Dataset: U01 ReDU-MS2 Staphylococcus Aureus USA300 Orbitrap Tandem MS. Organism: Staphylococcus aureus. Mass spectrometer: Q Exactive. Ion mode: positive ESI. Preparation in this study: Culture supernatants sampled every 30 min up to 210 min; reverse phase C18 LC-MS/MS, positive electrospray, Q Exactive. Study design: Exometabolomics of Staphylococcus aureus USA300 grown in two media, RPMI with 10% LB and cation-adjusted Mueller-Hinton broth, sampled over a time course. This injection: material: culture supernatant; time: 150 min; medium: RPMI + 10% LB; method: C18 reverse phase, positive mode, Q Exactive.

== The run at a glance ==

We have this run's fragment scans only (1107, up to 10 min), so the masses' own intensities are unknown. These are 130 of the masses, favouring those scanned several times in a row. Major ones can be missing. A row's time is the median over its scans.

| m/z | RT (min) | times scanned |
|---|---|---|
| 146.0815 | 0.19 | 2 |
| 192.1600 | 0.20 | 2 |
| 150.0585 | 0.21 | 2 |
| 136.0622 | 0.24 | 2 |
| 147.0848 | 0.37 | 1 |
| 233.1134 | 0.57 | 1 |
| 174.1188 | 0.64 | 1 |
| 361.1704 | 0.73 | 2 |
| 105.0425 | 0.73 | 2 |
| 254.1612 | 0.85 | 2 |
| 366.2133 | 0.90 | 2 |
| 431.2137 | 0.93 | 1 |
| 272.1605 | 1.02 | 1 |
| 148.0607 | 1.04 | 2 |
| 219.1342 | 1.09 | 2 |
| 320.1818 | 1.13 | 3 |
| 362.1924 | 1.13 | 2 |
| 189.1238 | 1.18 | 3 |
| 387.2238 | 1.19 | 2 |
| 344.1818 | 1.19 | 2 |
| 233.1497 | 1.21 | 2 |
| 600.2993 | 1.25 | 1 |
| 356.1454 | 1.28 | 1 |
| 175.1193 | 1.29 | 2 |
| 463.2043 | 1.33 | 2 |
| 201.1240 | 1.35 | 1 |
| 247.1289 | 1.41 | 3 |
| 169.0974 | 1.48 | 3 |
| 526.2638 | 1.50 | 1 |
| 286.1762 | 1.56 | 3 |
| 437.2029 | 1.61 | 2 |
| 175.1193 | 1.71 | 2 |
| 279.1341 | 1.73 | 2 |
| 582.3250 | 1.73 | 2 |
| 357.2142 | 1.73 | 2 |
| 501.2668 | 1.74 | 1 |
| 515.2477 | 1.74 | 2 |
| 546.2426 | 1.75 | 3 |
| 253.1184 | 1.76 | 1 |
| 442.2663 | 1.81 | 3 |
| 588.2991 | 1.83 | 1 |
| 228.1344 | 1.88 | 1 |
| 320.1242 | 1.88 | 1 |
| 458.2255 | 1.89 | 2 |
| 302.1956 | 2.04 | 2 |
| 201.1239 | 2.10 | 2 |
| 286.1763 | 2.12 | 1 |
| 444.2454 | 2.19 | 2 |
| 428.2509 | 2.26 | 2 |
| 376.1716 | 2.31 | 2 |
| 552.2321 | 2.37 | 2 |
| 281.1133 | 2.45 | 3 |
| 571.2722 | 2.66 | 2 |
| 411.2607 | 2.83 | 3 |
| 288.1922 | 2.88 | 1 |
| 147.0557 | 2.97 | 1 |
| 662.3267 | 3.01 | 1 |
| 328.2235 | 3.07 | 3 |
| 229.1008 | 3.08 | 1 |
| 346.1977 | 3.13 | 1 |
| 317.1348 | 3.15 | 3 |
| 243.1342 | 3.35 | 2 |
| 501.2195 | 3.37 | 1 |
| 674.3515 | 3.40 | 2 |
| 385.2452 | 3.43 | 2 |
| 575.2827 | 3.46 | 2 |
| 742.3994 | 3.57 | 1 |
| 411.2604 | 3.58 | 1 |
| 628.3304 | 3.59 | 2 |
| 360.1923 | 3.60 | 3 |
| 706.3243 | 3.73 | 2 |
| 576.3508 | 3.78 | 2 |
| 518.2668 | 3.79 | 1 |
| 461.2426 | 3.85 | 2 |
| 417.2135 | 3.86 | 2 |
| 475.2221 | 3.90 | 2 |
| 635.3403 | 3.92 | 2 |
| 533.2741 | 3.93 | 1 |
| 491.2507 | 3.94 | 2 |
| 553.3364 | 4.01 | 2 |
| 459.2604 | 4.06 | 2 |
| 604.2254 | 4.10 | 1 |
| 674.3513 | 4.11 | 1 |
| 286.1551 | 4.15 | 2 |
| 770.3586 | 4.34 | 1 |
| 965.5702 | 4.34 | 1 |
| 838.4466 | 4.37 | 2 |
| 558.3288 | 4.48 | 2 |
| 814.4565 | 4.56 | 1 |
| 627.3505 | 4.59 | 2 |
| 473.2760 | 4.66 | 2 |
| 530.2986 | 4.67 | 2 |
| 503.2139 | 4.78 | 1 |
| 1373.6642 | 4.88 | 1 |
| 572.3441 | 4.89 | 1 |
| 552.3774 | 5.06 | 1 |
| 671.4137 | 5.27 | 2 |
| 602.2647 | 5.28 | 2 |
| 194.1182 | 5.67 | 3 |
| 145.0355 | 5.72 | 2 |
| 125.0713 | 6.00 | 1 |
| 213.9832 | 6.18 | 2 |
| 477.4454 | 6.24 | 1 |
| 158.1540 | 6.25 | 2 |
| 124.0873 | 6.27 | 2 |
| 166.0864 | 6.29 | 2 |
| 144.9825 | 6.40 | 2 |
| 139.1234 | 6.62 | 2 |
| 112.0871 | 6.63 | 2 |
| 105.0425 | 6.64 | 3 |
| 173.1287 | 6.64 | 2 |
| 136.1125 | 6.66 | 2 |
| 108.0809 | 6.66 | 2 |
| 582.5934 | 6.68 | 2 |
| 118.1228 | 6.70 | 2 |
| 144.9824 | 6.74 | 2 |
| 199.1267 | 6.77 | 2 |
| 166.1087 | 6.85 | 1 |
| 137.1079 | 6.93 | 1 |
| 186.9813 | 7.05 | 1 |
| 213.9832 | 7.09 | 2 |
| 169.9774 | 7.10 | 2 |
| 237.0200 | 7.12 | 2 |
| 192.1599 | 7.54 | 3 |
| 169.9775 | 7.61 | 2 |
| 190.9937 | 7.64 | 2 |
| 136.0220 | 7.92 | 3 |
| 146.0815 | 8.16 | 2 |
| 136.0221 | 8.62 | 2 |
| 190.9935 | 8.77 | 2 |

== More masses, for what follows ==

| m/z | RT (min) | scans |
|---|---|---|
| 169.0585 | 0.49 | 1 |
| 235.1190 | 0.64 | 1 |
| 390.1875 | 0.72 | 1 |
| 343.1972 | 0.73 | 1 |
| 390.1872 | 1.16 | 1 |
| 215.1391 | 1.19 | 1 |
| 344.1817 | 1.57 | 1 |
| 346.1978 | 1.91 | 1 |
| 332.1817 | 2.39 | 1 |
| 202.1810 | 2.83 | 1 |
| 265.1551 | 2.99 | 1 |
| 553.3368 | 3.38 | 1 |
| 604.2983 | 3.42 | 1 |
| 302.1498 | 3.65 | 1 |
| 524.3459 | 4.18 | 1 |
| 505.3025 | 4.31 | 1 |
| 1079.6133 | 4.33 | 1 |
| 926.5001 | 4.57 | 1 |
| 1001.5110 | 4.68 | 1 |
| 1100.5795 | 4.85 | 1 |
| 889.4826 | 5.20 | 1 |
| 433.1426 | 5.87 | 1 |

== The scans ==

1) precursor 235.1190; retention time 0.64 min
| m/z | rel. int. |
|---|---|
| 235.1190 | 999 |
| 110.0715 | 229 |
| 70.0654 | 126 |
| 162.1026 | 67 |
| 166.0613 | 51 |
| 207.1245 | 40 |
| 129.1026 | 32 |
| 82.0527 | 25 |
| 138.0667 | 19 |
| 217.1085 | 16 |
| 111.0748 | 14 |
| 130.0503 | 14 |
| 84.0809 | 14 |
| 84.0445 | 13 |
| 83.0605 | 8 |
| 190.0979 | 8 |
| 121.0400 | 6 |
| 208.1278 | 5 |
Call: Putatively Cyclo(his-pro) (C11H14N4O2, [M+H]+): C12CCCN1C(=O)C(Cc1cnc[nH]1)NC2=O.
Annotated peaks:
- 235.1190 = C11H15N4O2+ (precursor)
- 217.1085 = C11H13N4O+ (loss of H2O)
- 207.1245 = C10H15N4O+ (loss of CO)
- 190.0979 = C10H12N3O+ (loss of CH3NO)
- 166.0613 = C7H8N3O2+ (loss of C4H7N)
- 162.1026 = C9H12N3+ (loss of C2H3NO2)
- 138.0667 = C6H8N3O+ (loss of C5H7NO)
- 110.0715 = C5H8N3+ (loss of C6H7NO2)
- 70.0654 = C4H8N+ (loss of C7H7N3O2)

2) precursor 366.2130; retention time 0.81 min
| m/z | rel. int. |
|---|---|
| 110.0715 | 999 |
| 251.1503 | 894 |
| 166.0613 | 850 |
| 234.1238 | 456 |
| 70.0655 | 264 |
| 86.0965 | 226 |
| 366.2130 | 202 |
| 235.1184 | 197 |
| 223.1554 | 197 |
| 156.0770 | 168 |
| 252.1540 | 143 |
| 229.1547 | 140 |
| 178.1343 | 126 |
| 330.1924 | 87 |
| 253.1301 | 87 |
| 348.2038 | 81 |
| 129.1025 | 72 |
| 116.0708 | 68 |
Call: Tentatively CC(C)CC(N)C(=O)NC(Cc1cnc[nH]1)C(=O)N1CCCC1C(=O)O or a related isomer (C17H27N5O4, [M+H]+). Confidence 0.53.
Annotated peaks:
- 366.2130 = C17H28N5O4+ (precursor)
- 348.2038 = C17H26N5O3+ (loss of H2O)
- 330.1924 = C17H24N5O2+ (loss of 2 H2O)
- 253.1301 = C11H17N4O3+ (loss of C6H11NO)
- 251.1503 = C12H19N4O2+ (loss of C5H9NO2)
- 235.1184 = C11H15N4O2+ (loss of C6H13NO2)
- 234.1238 = C12H16N3O2+ (loss of C5H12N2O2)
- 229.1547 = C11H21N2O3+ (loss of C6H7N3O)
- 223.1554 = C11H19N4O+ (loss of C6H9NO3)
- 178.1343 = C10H16N3+ (loss of C7H12N2O4)
- 166.0613 = C7H8N3O2+
- 156.0770 = C6H10N3O2+
- 129.1025 = C6H13N2O+
- 116.0708 = C5H10NO2+
- 110.0715 = C5H8N3+
- 86.0965 = C5H12N+
- 70.0655 = C4H8N+
Chance of each structure for C17H27N5O4 [M+H]+:
- CC(C)CC(N)C(=O)NC(Cc1cnc[nH]1)C(=O)N1CCCC1C(=O)O 39%
- CCC(C)C(N)C(=O)NC(Cc1cnc[nH]1)C(=O)N1CCCC1C(=O)O 17%
- something else 44%

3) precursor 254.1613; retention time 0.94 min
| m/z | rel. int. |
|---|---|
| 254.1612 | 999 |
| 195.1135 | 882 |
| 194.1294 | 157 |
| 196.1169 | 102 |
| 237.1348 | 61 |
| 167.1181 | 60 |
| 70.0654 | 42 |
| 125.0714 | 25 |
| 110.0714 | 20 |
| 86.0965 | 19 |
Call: Tentatively Verpacamide A, NC(N)=NCCCC1NC(=O)C2CCCN2C1=O or a related isomer (C11H19N5O2, [M+H]+). Confidence 0.60. Class: Carboxylic acids and derivatives.
Annotated peaks:
- 254.1612 = C11H20N5O2+ (precursor)
- 237.1348 = C11H17N4O2+ (loss of NH3)
- 195.1135 = C10H15N2O2+ (loss of CH5N3)
- 194.1294 = C10H16N3O+ (loss of CH4N2O)
- 167.1181 = C9H15N2O+ (loss of C2H5N3O)
- 70.0654 = C4H8N+ (loss of C7H12N4O2)

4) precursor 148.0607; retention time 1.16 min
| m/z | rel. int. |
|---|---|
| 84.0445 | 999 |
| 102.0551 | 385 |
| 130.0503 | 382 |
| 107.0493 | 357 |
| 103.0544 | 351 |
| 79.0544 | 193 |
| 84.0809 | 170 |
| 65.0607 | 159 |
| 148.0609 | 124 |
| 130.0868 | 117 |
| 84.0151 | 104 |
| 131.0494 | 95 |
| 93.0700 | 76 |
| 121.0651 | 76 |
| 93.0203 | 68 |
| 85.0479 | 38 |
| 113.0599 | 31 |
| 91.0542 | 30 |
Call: [M+H]+ of C5H9NO4: glutamic acid, NC(CCC(=O)O)C(=O)O. Confidence 0.93. Class: Carboxylic acids and derivatives.
Annotated peaks:
- 148.0609 = C5H10NO4+ (precursor)
- 130.0503 = C5H8NO3+ (loss of H2O)
- 102.0551 = C4H8NO2+ (loss of CH2O2)
- 84.0445 = C4H6NO+ (loss of CH2O2 + H2O)
Chance of each structure for C5H9NO4 [M+H]+:
- glutamic acid, NC(CCC(=O)O)C(=O)O 93%
- something else 7%

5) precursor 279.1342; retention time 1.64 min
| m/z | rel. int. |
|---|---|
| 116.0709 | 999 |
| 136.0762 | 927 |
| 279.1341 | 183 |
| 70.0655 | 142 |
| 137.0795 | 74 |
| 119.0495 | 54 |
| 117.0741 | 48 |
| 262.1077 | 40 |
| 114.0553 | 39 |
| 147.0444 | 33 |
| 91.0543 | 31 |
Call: C14H18N2O4, seen as [M+H]+. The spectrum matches tyrosyl-proline, Oc1ccc(CC(N)C(=O)N2CCCC2C(=O)O)cc1 (MSI level 2).
Annotated peaks:
- 279.1341 = C14H19N2O4+ (precursor)
- 262.1077 = C14H16NO4+ (loss of NH3)
- 147.0444 = C9H7O2+ (loss of C5H12N2O2)
- 136.0762 = C8H10NO+ tyrosine immonium
- 119.0495 = C8H7O+ (loss of C6H12N2O3)
- 116.0709 = C5H10NO2+ (piece *N1CCCC1C(=O)O)
- 114.0553 = C5H8NO2+ (piece *N1CCCC1C(=O)O)
- 91.0543 = C7H7+ benzyl/tropylium
- 70.0655 = C4H8N+ pyrrolinium (proline/pyrrolidine immonium)

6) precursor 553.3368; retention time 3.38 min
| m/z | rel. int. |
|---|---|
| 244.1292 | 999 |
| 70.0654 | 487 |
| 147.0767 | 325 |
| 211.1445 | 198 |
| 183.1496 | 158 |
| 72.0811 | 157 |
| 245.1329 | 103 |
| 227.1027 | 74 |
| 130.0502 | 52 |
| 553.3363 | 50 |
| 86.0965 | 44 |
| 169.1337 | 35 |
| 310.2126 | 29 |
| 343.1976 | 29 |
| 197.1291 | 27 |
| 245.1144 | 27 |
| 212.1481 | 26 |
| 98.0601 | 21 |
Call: Tentatively CC(C)CC(N)C(=O)N1CCCC1C(=O)NC(C(=O)N1CCCC1C(=O)NC(CCC(N)=O)C(=O)O)C(C)C or a related isomer (C26H44N6O7, [M+H]+). Confidence 0.55.
Annotated peaks:
- 553.3363 = C26H45N6O7+ (precursor)
- 244.1292 = C10H18N3O4+
- 227.1027 = C10H15N2O4+
- 211.1445 = C11H19N2O2+
- 183.1496 = C10H19N2O+
- 147.0767 = C5H11N2O3+
- 130.0502 = C5H8NO3+
- 86.0965 = C5H12N+
- 72.0811 = C4H10N+
- 70.0654 = C4H8N+

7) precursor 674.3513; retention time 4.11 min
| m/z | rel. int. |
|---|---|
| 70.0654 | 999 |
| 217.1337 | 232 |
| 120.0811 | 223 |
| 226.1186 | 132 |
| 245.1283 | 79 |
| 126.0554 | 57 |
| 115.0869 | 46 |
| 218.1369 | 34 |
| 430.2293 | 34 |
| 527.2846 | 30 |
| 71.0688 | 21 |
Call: Tentatively CC(C)C(NC(=O)C(CO)NC(=O)C(CCC(N)=O)NC(=O)C1CCCN1C(=O)C1CCCN1C(=O)C(N)Cc1ccccc1)C(=O)O or a related isomer (C32H47N7O9, [M+H]+). Confidence 0.70.
Annotated peaks:
- 245.1283 = C14H17N2O2+
- 226.1186 = C10H16N3O3+
- 217.1337 = C13H17N2O+
- 126.0554 = C6H8NO2+
- 120.0811 = C8H10N+
- 115.0869 = C5H11N2O+
- 70.0654 = C4H8N+

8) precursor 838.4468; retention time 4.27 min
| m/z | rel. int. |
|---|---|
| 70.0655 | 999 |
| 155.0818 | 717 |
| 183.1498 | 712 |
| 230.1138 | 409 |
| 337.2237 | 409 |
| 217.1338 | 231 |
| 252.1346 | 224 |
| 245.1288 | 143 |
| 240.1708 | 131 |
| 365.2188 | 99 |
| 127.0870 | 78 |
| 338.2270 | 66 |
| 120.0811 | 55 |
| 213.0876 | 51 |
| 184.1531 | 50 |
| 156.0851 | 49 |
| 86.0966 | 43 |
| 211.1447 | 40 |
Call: Tentatively CCC(C)C(NC(=O)C1CCCN1C(=O)CNC(=O)C1CCCN1C(=O)C(Cc1ccccc1)NC(=O)C1CCCN1)C(=O)N1CCCC1C(=O)NC(CC(N)=O)C(=O)O or a related isomer (C41H59N9O10, [M+H]+). Confidence 0.51.
Annotated peaks:
- 252.1346 = C12H18N3O3+
- 245.1288 = C14H17N2O2+
- 240.1708 = C12H22N3O2+
- 230.1138 = C9H16N3O4+
- 217.1338 = C13H17N2O+
- 213.0876 = C9H13N2O4+
- 183.1498 = C10H19N2O+
- 155.0818 = C7H11N2O2+
- 127.0870 = C6H11N2O+
- 120.0811 = C8H10N+
- 86.0966 = C5H12N+
- 70.0655 = C4H8N+
Chance of each structure for C41H59N9O10 [M+H]+:
- CCC(C)C(NC(=O)C1CCCN1C(=O)CNC(=O)C1CCCN1C(=O)C(Cc1ccccc1)NC(=O)C1CCCN1)C(=O)N1CCCC1C(=O)NC(CC(N)=O)C(=O)O 42%
- CC(C)CC(NC(=O)C1CCCN1C(=O)CNC(=O)C1CCCN1C(=O)C(Cc1ccccc1)NC(=O)C1CCCN1)C(=O)N1CCCC1C(=O)NC(CC(N)=O)C(=O)O (in silico) 3%
- something else 55%

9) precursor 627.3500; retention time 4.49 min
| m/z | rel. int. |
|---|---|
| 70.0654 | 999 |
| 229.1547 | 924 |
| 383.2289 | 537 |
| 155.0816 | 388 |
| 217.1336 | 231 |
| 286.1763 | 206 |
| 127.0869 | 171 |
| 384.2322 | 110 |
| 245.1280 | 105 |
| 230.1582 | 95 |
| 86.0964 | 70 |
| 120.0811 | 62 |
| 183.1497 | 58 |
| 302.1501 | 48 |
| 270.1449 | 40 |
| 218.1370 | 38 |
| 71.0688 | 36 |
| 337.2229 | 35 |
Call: Likely Isoleucine, L-prolyl-phenylalanyl-prolylglycyl-prolyl-, CCC(C)C(NC(=O)C1CCCN1C(=O)CNC(=O)C1CCCN1C(=O)C(Cc1ccccc1)NC(=O)C1CCCN1)C(=O)O or a close isomer (C32H46N6O7, [M+H]+). Confidence 0.74. Class: Polypeptides.
Annotated peaks:
- 383.2289 = C18H31N4O5+
- 302.1501 = C16H20N3O3+
- 286.1763 = C13H24N3O4+
- 245.1280 = C14H17N2O2+
- 229.1547 = C11H21N2O3+
- 217.1336 = C13H17N2O+
- 183.1497 = C10H19N2O+
- 155.0816 = C7H11N2O2+
- 127.0869 = C6H11N2O+
- 120.0811 = C8H10N+
- 86.0964 = C5H12N+
- 70.0654 = C4H8N+

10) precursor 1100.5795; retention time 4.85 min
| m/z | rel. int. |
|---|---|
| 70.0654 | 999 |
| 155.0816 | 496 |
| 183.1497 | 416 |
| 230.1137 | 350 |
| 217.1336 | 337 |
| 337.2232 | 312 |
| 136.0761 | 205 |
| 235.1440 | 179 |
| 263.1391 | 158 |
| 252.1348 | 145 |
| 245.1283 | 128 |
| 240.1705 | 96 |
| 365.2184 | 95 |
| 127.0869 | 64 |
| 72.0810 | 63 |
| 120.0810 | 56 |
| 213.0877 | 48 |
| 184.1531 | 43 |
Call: Tentatively CCC(C)C(NC(=O)C1CCCN1C(=O)CNC(=O)C1CCCN1C(=O)C(Cc1ccccc1)NC(=O)C1CCCN1C(=O)C(Cc1ccc(O)cc1)NC(=O)C(N)C(C)C)C(=O)N1CCCC1C(=O)NC(CC(N)=O)C(=O)O or a related isomer (C55H77N11O13, [M+H]+). Confidence 0.56. Class: Carboxylic acids and derivatives.
Annotated peaks:
- 263.1391 = C14H19N2O3+
- 252.1348 = C12H18N3O3+
- 245.1283 = C14H17N2O2+
- 240.1705 = C12H22N3O2+
- 235.1440 = C13H19N2O2+
- 230.1137 = C9H16N3O4+
- 217.1336 = C13H17N2O+
- 213.0877 = C9H13N2O4+
- 183.1497 = C10H19N2O+
- 155.0816 = C7H11N2O2+
- 136.0761 = C8H10NO+
- 127.0869 = C6H11N2O+
- 120.0810 = C8H10N+
- 72.0810 = C4H10N+
- 70.0654 = C4H8N+

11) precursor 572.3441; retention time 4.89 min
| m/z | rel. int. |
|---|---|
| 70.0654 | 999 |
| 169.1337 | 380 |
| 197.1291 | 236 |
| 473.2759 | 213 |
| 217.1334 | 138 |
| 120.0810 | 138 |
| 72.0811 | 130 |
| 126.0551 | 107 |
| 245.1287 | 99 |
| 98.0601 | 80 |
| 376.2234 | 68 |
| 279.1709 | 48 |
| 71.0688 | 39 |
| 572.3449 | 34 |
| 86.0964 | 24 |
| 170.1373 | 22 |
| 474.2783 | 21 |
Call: Tentatively CC(C)CC(NC(=O)C(Cc1ccccc1)NC(=O)C1CCCN1C(=O)C1CCCN1C(=O)C(N)C(C)C)C(=O)O or a related isomer (C30H45N5O6, [M+H]+). Confidence 0.61.
Annotated peaks:
- 572.3449 = C30H46N5O6+ (precursor)
- 473.2759 = C25H37N4O5+ (loss of C5H9NO)
- 376.2234 = C20H30N3O4+ (loss of C10H16N2O2)
- 279.1709 = C15H23N2O3+
- 245.1287 = C14H17N2O2+
- 217.1334 = C13H17N2O+
- 197.1291 = C10H17N2O2+
- 169.1337 = C9H17N2O+
- 126.0551 = C6H8NO2+
- 120.0810 = C8H10N+
- 98.0601 = C5H8NO+
- 72.0811 = C4H10N+
- 70.0654 = C4H8N+

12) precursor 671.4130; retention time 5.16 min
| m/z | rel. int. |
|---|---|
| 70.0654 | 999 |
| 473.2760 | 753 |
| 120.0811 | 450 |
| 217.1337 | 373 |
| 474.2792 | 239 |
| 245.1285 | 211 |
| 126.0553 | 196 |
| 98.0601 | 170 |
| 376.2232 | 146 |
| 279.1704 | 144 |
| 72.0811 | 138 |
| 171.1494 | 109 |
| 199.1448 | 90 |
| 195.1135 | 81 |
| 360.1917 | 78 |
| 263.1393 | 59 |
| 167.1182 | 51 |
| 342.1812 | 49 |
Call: Tentatively CC(C)CC(NC(=O)C(Cc1ccccc1)NC(=O)C1CCCN1C(=O)C1CCCN1C(=O)C(NC(=O)C(N)C(C)C)C(C)C)C(=O)O or a related isomer (C35H54N6O7, [M+H]+). Confidence 0.60. Class: Polypeptides.
Annotated peaks:
- 473.2760 = C25H37N4O5+ (loss of C10H18N2O2)
- 376.2232 = C20H30N3O4+
- 360.1917 = C19H26N3O4+
- 342.1812 = C19H24N3O3+
- 279.1704 = C15H23N2O3+
- 263.1393 = C14H19N2O3+
- 245.1285 = C14H17N2O2+
- 217.1337 = C13H17N2O+
- 199.1448 = C10H19N2O2+
- 195.1135 = C10H15N2O2+
- 171.1494 = C9H19N2O+
- 167.1182 = C9H15N2O+
- 126.0553 = C6H8NO2+
- 120.0811 = C8H10N+
- 98.0601 = C5H8NO+
- 72.0811 = C4H10N+
- 70.0654 = C4H8N+

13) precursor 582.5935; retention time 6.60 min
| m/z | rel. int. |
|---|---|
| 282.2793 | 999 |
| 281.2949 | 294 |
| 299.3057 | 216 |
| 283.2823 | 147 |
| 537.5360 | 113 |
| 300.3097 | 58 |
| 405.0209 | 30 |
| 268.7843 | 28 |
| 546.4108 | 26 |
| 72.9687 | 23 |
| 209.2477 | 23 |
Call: Likely N-[2-(hexadecanoylamino)ethyl]octadecanamide, CCCCCCCCCCCCCCCCCC(=O)NCCNC(=O)CCCCCCCCCCCCCCC or a close isomer (C36H72N2O2, [M+NH4]+). Confidence 0.71.
Annotated peaks:
- 537.5360 = C34H69N2O2+ (loss of C2H7N)
- 299.3057 = C18H39N2O+
- 282.2793 = C18H36NO+
- 281.2949 = C18H37N2+

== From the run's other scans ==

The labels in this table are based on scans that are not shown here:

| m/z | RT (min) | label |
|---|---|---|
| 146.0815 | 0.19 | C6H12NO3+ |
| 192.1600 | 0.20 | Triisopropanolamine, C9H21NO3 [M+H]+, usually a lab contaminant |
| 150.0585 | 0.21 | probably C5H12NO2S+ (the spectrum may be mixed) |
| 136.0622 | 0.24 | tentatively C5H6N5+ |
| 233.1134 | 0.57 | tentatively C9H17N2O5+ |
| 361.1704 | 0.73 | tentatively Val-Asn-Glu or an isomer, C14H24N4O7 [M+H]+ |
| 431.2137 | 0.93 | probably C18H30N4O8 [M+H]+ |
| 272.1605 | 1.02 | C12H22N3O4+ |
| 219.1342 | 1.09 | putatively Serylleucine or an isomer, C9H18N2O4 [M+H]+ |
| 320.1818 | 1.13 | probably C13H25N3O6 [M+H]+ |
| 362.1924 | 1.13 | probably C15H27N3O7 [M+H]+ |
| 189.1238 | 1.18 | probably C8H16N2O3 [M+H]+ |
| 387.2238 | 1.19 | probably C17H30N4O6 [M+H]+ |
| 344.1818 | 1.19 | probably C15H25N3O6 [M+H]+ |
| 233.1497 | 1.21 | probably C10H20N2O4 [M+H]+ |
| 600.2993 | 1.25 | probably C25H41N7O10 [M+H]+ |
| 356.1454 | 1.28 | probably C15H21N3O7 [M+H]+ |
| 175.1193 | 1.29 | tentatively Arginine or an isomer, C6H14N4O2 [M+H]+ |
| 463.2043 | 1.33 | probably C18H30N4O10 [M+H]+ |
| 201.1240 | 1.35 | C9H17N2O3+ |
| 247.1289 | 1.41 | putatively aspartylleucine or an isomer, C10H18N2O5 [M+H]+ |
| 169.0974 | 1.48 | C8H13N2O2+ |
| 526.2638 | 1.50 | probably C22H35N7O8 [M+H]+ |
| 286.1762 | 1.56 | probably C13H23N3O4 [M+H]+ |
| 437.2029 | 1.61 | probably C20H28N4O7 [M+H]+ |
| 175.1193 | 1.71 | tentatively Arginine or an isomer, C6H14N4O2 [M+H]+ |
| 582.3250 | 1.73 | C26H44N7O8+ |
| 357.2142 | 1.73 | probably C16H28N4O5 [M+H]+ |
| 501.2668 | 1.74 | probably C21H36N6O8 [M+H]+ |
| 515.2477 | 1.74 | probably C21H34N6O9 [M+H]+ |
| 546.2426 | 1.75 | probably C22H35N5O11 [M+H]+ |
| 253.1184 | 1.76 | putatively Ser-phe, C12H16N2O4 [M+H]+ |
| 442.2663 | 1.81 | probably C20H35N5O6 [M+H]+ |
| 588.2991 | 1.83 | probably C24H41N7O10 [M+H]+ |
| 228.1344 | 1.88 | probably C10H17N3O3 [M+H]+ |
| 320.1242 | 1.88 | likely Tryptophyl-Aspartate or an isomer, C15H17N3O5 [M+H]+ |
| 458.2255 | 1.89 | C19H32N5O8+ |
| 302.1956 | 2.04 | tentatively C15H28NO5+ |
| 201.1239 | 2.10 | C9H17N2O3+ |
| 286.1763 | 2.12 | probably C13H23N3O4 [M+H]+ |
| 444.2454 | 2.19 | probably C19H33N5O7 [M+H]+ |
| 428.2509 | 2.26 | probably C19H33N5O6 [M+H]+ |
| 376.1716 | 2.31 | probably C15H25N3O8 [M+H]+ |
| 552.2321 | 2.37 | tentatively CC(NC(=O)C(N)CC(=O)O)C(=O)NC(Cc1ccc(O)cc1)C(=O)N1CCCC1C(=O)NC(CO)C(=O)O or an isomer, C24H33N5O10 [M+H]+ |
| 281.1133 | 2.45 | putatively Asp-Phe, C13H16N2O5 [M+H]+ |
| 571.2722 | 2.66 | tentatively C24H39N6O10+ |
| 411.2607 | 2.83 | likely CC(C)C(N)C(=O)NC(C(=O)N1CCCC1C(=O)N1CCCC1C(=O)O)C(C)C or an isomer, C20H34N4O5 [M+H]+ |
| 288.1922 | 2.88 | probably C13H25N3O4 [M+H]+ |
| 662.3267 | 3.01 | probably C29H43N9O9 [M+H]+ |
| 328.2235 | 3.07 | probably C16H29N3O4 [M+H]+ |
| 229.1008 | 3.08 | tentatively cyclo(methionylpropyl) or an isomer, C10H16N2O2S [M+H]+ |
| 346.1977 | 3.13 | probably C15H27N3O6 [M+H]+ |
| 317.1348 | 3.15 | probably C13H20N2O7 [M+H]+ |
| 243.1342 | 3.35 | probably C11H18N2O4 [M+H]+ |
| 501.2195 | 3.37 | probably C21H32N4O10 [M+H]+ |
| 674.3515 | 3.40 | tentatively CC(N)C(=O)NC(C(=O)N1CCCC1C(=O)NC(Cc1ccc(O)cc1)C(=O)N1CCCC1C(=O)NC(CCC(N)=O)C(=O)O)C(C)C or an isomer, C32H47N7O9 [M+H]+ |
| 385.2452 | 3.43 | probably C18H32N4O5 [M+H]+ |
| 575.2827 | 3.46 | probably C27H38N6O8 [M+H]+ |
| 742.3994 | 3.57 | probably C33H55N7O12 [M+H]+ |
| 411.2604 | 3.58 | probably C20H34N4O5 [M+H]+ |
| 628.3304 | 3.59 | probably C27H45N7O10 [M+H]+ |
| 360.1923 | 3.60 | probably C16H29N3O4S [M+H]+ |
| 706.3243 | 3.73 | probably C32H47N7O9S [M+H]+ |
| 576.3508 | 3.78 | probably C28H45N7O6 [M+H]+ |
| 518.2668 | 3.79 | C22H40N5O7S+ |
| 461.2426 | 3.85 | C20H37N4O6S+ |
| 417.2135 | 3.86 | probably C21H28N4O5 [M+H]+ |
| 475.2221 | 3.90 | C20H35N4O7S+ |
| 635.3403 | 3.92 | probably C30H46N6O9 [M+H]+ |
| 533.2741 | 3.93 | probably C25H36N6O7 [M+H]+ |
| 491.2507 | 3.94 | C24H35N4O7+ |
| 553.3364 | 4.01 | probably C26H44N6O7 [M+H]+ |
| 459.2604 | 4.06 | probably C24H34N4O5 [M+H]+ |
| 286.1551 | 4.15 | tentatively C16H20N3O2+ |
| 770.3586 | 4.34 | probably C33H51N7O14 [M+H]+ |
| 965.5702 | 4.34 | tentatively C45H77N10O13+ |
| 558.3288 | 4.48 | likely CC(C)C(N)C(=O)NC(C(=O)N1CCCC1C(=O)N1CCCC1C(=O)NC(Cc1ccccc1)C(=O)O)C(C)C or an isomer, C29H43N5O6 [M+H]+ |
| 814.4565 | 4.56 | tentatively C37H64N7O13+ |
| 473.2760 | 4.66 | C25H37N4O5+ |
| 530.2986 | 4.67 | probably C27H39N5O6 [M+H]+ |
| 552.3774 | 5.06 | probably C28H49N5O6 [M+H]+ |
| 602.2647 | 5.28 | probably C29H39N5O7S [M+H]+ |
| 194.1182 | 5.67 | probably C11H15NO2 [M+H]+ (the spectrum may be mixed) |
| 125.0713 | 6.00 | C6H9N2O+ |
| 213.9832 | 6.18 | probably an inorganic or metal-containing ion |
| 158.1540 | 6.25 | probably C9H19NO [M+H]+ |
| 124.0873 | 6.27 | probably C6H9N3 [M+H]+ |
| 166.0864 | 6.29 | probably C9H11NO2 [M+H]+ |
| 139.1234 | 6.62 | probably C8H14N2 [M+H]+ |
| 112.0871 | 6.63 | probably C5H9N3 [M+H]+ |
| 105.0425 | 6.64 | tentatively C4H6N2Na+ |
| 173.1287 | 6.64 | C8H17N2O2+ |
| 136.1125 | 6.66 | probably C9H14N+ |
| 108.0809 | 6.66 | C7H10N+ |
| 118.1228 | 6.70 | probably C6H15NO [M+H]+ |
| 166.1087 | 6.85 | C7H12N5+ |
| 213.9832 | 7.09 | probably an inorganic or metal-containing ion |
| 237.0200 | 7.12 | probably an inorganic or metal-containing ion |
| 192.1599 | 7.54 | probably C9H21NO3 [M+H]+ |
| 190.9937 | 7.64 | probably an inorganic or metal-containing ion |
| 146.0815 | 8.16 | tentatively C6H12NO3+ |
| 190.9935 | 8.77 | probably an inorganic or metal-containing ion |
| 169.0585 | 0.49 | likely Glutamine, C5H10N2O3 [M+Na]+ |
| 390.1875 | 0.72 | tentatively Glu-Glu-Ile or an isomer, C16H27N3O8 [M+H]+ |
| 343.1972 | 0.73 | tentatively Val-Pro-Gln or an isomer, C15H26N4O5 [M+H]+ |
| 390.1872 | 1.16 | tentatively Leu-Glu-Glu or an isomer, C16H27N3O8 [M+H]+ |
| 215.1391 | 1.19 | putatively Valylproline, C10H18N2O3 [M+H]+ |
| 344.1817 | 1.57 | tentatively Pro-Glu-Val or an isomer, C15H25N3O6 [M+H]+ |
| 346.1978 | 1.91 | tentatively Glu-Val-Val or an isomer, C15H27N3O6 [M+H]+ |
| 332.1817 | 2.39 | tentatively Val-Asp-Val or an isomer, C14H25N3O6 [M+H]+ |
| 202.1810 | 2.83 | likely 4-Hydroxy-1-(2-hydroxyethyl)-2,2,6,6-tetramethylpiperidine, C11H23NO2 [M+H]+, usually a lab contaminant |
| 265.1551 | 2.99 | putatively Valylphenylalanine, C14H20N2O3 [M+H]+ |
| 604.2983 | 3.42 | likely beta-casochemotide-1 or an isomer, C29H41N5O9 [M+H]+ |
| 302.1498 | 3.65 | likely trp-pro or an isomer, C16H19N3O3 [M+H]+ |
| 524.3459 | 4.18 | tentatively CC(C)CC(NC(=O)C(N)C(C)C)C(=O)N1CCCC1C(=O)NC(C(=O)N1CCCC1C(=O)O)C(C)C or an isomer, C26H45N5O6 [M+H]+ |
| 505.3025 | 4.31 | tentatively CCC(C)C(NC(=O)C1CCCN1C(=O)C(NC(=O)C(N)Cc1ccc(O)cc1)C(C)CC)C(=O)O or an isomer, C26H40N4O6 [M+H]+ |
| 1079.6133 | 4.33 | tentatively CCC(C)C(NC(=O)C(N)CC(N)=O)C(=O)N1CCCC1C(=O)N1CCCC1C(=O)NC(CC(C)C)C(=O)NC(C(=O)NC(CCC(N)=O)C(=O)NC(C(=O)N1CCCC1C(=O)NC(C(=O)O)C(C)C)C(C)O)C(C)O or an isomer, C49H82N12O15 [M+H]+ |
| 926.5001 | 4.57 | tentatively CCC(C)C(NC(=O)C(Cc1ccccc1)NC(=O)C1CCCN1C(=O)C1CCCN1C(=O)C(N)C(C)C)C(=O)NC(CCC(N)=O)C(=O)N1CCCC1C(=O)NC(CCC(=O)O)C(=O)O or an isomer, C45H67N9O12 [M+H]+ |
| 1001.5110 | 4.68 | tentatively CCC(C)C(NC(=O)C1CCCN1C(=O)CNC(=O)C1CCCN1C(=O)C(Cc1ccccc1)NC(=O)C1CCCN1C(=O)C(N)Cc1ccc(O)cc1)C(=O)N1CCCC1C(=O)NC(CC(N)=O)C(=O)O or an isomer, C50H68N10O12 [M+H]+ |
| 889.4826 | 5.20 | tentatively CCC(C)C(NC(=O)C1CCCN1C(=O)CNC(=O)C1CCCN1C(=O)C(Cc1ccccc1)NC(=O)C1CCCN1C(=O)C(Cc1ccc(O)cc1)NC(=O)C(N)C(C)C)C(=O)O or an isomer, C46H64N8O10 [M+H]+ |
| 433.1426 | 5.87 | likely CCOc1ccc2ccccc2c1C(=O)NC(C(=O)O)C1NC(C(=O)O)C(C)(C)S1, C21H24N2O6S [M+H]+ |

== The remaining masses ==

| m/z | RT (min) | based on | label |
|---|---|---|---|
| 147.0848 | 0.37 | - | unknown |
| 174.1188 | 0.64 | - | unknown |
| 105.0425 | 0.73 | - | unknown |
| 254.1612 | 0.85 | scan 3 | tentatively Verpacamide A or an isomer, C11H19N5O2 [M+H]+ |
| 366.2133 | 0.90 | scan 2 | tentatively CC(C)CC(N)C(=O)NC(Cc1cnc[nH]1)C(=O)N1CCCC1C(=O)O or an isomer, C17H27N5O4 [M+H]+ |
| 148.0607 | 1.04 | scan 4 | glutamic acid, C5H9NO4 [M+H]+ |
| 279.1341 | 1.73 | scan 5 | putatively tyrosyl-proline, C14H18N2O4 [M+H]+ |
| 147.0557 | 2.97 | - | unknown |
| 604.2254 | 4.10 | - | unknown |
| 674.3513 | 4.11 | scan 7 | tentatively CC(C)C(NC(=O)C(CO)NC(=O)C(CCC(N)=O)NC(=O)C1CCCN1C(=O)C1CCCN1C(=O)C(N)Cc1ccccc1)C(=O)O or an isomer, C32H47N7O9 [M+H]+ |
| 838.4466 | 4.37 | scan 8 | tentatively CCC(C)C(NC(=O)C1CCCN1C(=O)CNC(=O)C1CCCN1C(=O)C(Cc1ccccc1)NC(=O)C1CCCN1)C(=O)N1CCCC1C(=O)NC(CC(N)=O)C(=O)O or an isomer, C41H59N9O10 [M+H]+ |
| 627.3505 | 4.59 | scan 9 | likely Isoleucine, L-prolyl-phenylalanyl-prolylglycyl-prolyl- or an isomer, C32H46N6O7 [M+H]+ |
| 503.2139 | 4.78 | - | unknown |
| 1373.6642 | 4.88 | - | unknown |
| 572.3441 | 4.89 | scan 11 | tentatively CC(C)CC(NC(=O)C(Cc1ccccc1)NC(=O)C1CCCN1C(=O)C1CCCN1C(=O)C(N)C(C)C)C(=O)O or an isomer, C30H45N5O6 [M+H]+ |
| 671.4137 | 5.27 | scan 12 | tentatively CC(C)CC(NC(=O)C(Cc1ccccc1)NC(=O)C1CCCN1C(=O)C1CCCN1C(=O)C(NC(=O)C(N)C(C)C)C(C)C)C(=O)O or an isomer, C35H54N6O7 [M+H]+ |
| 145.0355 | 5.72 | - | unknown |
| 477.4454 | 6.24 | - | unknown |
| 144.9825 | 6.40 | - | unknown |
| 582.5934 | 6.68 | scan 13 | likely N-[2-(hexadecanoylamino)ethyl]octadecanamide or an isomer, C36H72N2O2 [M+NH4]+, usually a lab contaminant |
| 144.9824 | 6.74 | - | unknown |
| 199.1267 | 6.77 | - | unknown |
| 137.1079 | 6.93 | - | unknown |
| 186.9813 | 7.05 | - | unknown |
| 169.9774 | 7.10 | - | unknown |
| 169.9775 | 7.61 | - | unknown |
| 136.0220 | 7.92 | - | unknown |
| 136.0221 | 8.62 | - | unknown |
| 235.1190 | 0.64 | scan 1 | putatively Cyclo(his-pro), C11H14N4O2 [M+H]+ |
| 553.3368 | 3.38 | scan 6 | tentatively CC(C)CC(N)C(=O)N1CCCC1C(=O)NC(C(=O)N1CCCC1C(=O)NC(CCC(N)=O)C(=O)O)C(C)C or an isomer, C26H44N6O7 [M+H]+ |
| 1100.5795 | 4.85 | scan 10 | tentatively CCC(C)C(NC(=O)C1CCCN1C(=O)CNC(=O)C1CCCN1C(=O)C(Cc1ccccc1)NC(=O)C1CCCN1C(=O)C(Cc1ccc(O)cc1)NC(=O)C(N)C(C)C)C(=O)N1CCCC1C(=O)NC(CC(N)=O)C(=O)O or an isomer, C55H77N11O13 [M+H]+ |

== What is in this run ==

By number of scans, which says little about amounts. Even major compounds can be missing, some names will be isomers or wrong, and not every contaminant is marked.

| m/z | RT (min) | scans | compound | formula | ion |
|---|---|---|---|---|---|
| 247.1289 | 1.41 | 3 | putatively aspartylleucine or an isomer | C10H18N2O5 | [M+H]+ |
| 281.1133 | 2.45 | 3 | putatively Asp-Phe | C13H16N2O5 | [M+H]+ |
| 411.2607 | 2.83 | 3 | likely CC(C)C(N)C(=O)NC(C(=O)N1CCCC1C(=O)N1CCCC1C(=O)O)C(C)C or an isomer | C20H34N4O5 | [M+H]+ |
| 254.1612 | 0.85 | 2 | tentatively Verpacamide A or an isomer | C11H19N5O2 | [M+H]+ |
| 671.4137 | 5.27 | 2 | tentatively CC(C)CC(NC(=O)C(Cc1ccccc1)NC(=O)C1CCCN1C(=O)C1CCCN1C(=O)C(NC(=O)C(N)C(C)C)C(C)C)C(=O)O or an isomer | C35H54N6O7 | [M+H]+ |
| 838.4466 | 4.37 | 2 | tentatively CCC(C)C(NC(=O)C1CCCN1C(=O)CNC(=O)C1CCCN1C(=O)C(Cc1ccccc1)NC(=O)C1CCCN1)C(=O)N1CCCC1C(=O)NC(CC(N)=O)C(=O)O or an isomer | C41H59N9O10 | [M+H]+ |
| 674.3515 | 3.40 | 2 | tentatively CC(N)C(=O)NC(C(=O)N1CCCC1C(=O)NC(Cc1ccc(O)cc1)C(=O)N1CCCC1C(=O)NC(CCC(N)=O)C(=O)O)C(C)C or an isomer | C32H47N7O9 | [M+H]+ |
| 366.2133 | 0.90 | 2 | tentatively CC(C)CC(N)C(=O)NC(Cc1cnc[nH]1)C(=O)N1CCCC1C(=O)O or an isomer | C17H27N5O4 | [M+H]+ |
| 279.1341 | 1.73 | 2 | putatively tyrosyl-proline | C14H18N2O4 | [M+H]+ |
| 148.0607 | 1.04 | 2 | glutamic acid | C5H9NO4 | [M+H]+ |
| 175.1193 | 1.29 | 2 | tentatively Arginine or an isomer | C6H14N4O2 | [M+H]+ |
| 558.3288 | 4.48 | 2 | likely CC(C)C(N)C(=O)NC(C(=O)N1CCCC1C(=O)N1CCCC1C(=O)NC(Cc1ccccc1)C(=O)O)C(C)C or an isomer | C29H43N5O6 | [M+H]+ |
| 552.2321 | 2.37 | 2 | tentatively CC(NC(=O)C(N)CC(=O)O)C(=O)NC(Cc1ccc(O)cc1)C(=O)N1CCCC1C(=O)NC(CO)C(=O)O or an isomer | C24H33N5O10 | [M+H]+ |
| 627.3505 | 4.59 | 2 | likely Isoleucine, L-prolyl-phenylalanyl-prolylglycyl-prolyl- or an isomer | C32H46N6O7 | [M+H]+ |
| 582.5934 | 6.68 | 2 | likely N-[2-(hexadecanoylamino)ethyl]octadecanamide or an isomer, usually a lab contaminant | C36H72N2O2 | [M+NH4]+ |
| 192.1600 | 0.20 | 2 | Triisopropanolamine, usually a lab contaminant | C9H21NO3 | [M+H]+ |
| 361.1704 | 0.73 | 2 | tentatively Val-Asn-Glu or an isomer | C14H24N4O7 | [M+H]+ |
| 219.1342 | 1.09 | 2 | putatively Serylleucine or an isomer | C9H18N2O4 | [M+H]+ |
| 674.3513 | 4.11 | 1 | tentatively CC(C)C(NC(=O)C(CO)NC(=O)C(CCC(N)=O)NC(=O)C1CCCN1C(=O)C1CCCN1C(=O)C(N)Cc1ccccc1)C(=O)O or an isomer | C32H47N7O9 | [M+H]+ |
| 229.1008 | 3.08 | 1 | tentatively cyclo(methionylpropyl) or an isomer | C10H16N2O2S | [M+H]+ |
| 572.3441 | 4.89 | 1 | tentatively CC(C)CC(NC(=O)C(Cc1ccccc1)NC(=O)C1CCCN1C(=O)C1CCCN1C(=O)C(N)C(C)C)C(=O)O or an isomer | C30H45N5O6 | [M+H]+ |
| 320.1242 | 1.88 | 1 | likely Tryptophyl-Aspartate or an isomer | C15H17N3O5 | [M+H]+ |
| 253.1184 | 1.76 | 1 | putatively Ser-phe | C12H16N2O4 | [M+H]+ |
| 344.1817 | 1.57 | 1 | tentatively Pro-Glu-Val or an isomer | C15H25N3O6 | [M+H]+ |
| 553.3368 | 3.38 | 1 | tentatively CC(C)CC(N)C(=O)N1CCCC1C(=O)NC(C(=O)N1CCCC1C(=O)NC(CCC(N)=O)C(=O)O)C(C)C or an isomer | C26H44N6O7 | [M+H]+ |
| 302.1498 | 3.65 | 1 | likely trp-pro or an isomer | C16H19N3O3 | [M+H]+ |
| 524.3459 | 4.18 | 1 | tentatively CC(C)CC(NC(=O)C(N)C(C)C)C(=O)N1CCCC1C(=O)NC(C(=O)N1CCCC1C(=O)O)C(C)C or an isomer | C26H45N5O6 | [M+H]+ |
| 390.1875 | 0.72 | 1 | tentatively Glu-Glu-Ile or an isomer | C16H27N3O8 | [M+H]+ |
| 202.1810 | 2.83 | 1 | likely 4-Hydroxy-1-(2-hydroxyethyl)-2,2,6,6-tetramethylpiperidine, usually a lab contaminant | C11H23NO2 | [M+H]+ |
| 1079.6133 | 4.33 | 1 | tentatively CCC(C)C(NC(=O)C(N)CC(N)=O)C(=O)N1CCCC1C(=O)N1CCCC1C(=O)NC(CC(C)C)C(=O)NC(C(=O)NC(CCC(N)=O)C(=O)NC(C(=O)N1CCCC1C(=O)NC(C(=O)O)C(C)C)C(C)O)C(C)O or an isomer | C49H82N12O15 | [M+H]+ |
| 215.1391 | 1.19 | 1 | putatively Valylproline | C10H18N2O3 | [M+H]+ |
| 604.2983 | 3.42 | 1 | likely beta-casochemotide-1 or an isomer | C29H41N5O9 | [M+H]+ |
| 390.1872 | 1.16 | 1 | tentatively Leu-Glu-Glu or an isomer | C16H27N3O8 | [M+H]+ |
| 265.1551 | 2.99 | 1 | putatively Valylphenylalanine | C14H20N2O3 | [M+H]+ |
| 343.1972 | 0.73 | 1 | tentatively Val-Pro-Gln or an isomer | C15H26N4O5 | [M+H]+ |
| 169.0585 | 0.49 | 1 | likely Glutamine | C5H10N2O3 | [M+Na]+ |
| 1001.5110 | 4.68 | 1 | tentatively CCC(C)C(NC(=O)C1CCCN1C(=O)CNC(=O)C1CCCN1C(=O)C(Cc1ccccc1)NC(=O)C1CCCN1C(=O)C(N)Cc1ccc(O)cc1)C(=O)N1CCCC1C(=O)NC(CC(N)=O)C(=O)O or an isomer | C50H68N10O12 | [M+H]+ |
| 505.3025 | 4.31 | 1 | tentatively CCC(C)C(NC(=O)C1CCCN1C(=O)C(NC(=O)C(N)Cc1ccc(O)cc1)C(C)CC)C(=O)O or an isomer | C26H40N4O6 | [M+H]+ |
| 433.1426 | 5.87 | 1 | likely CCOc1ccc2ccccc2c1C(=O)NC(C(=O)O)C1NC(C(=O)O)C(C)(C)S1 | C21H24N2O6S | [M+H]+ |
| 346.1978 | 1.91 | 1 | tentatively Glu-Val-Val or an isomer | C15H27N3O6 | [M+H]+ |
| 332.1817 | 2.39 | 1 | tentatively Val-Asp-Val or an isomer | C14H25N3O6 | [M+H]+ |
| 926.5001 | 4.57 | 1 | tentatively CCC(C)C(NC(=O)C(Cc1ccccc1)NC(=O)C1CCCN1C(=O)C1CCCN1C(=O)C(N)C(C)C)C(=O)NC(CCC(N)=O)C(=O)N1CCCC1C(=O)NC(CCC(=O)O)C(=O)O or an isomer | C45H67N9O12 | [M+H]+ |
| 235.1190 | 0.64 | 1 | putatively Cyclo(his-pro) | C11H14N4O2 | [M+H]+ |
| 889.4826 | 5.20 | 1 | tentatively CCC(C)C(NC(=O)C1CCCN1C(=O)CNC(=O)C1CCCN1C(=O)C(Cc1ccccc1)NC(=O)C1CCCN1C(=O)C(Cc1ccc(O)cc1)NC(=O)C(N)C(C)C)C(=O)O or an isomer | C46H64N8O10 | [M+H]+ |
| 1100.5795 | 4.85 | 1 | tentatively CCC(C)C(NC(=O)C1CCCN1C(=O)CNC(=O)C1CCCN1C(=O)C(Cc1ccccc1)NC(=O)C1CCCN1C(=O)C(Cc1ccc(O)cc1)NC(=O)C(N)C(C)C)C(=O)N1CCCC1C(=O)NC(CC(N)=O)C(=O)O or an isomer | C55H77N11O13 | [M+H]+ |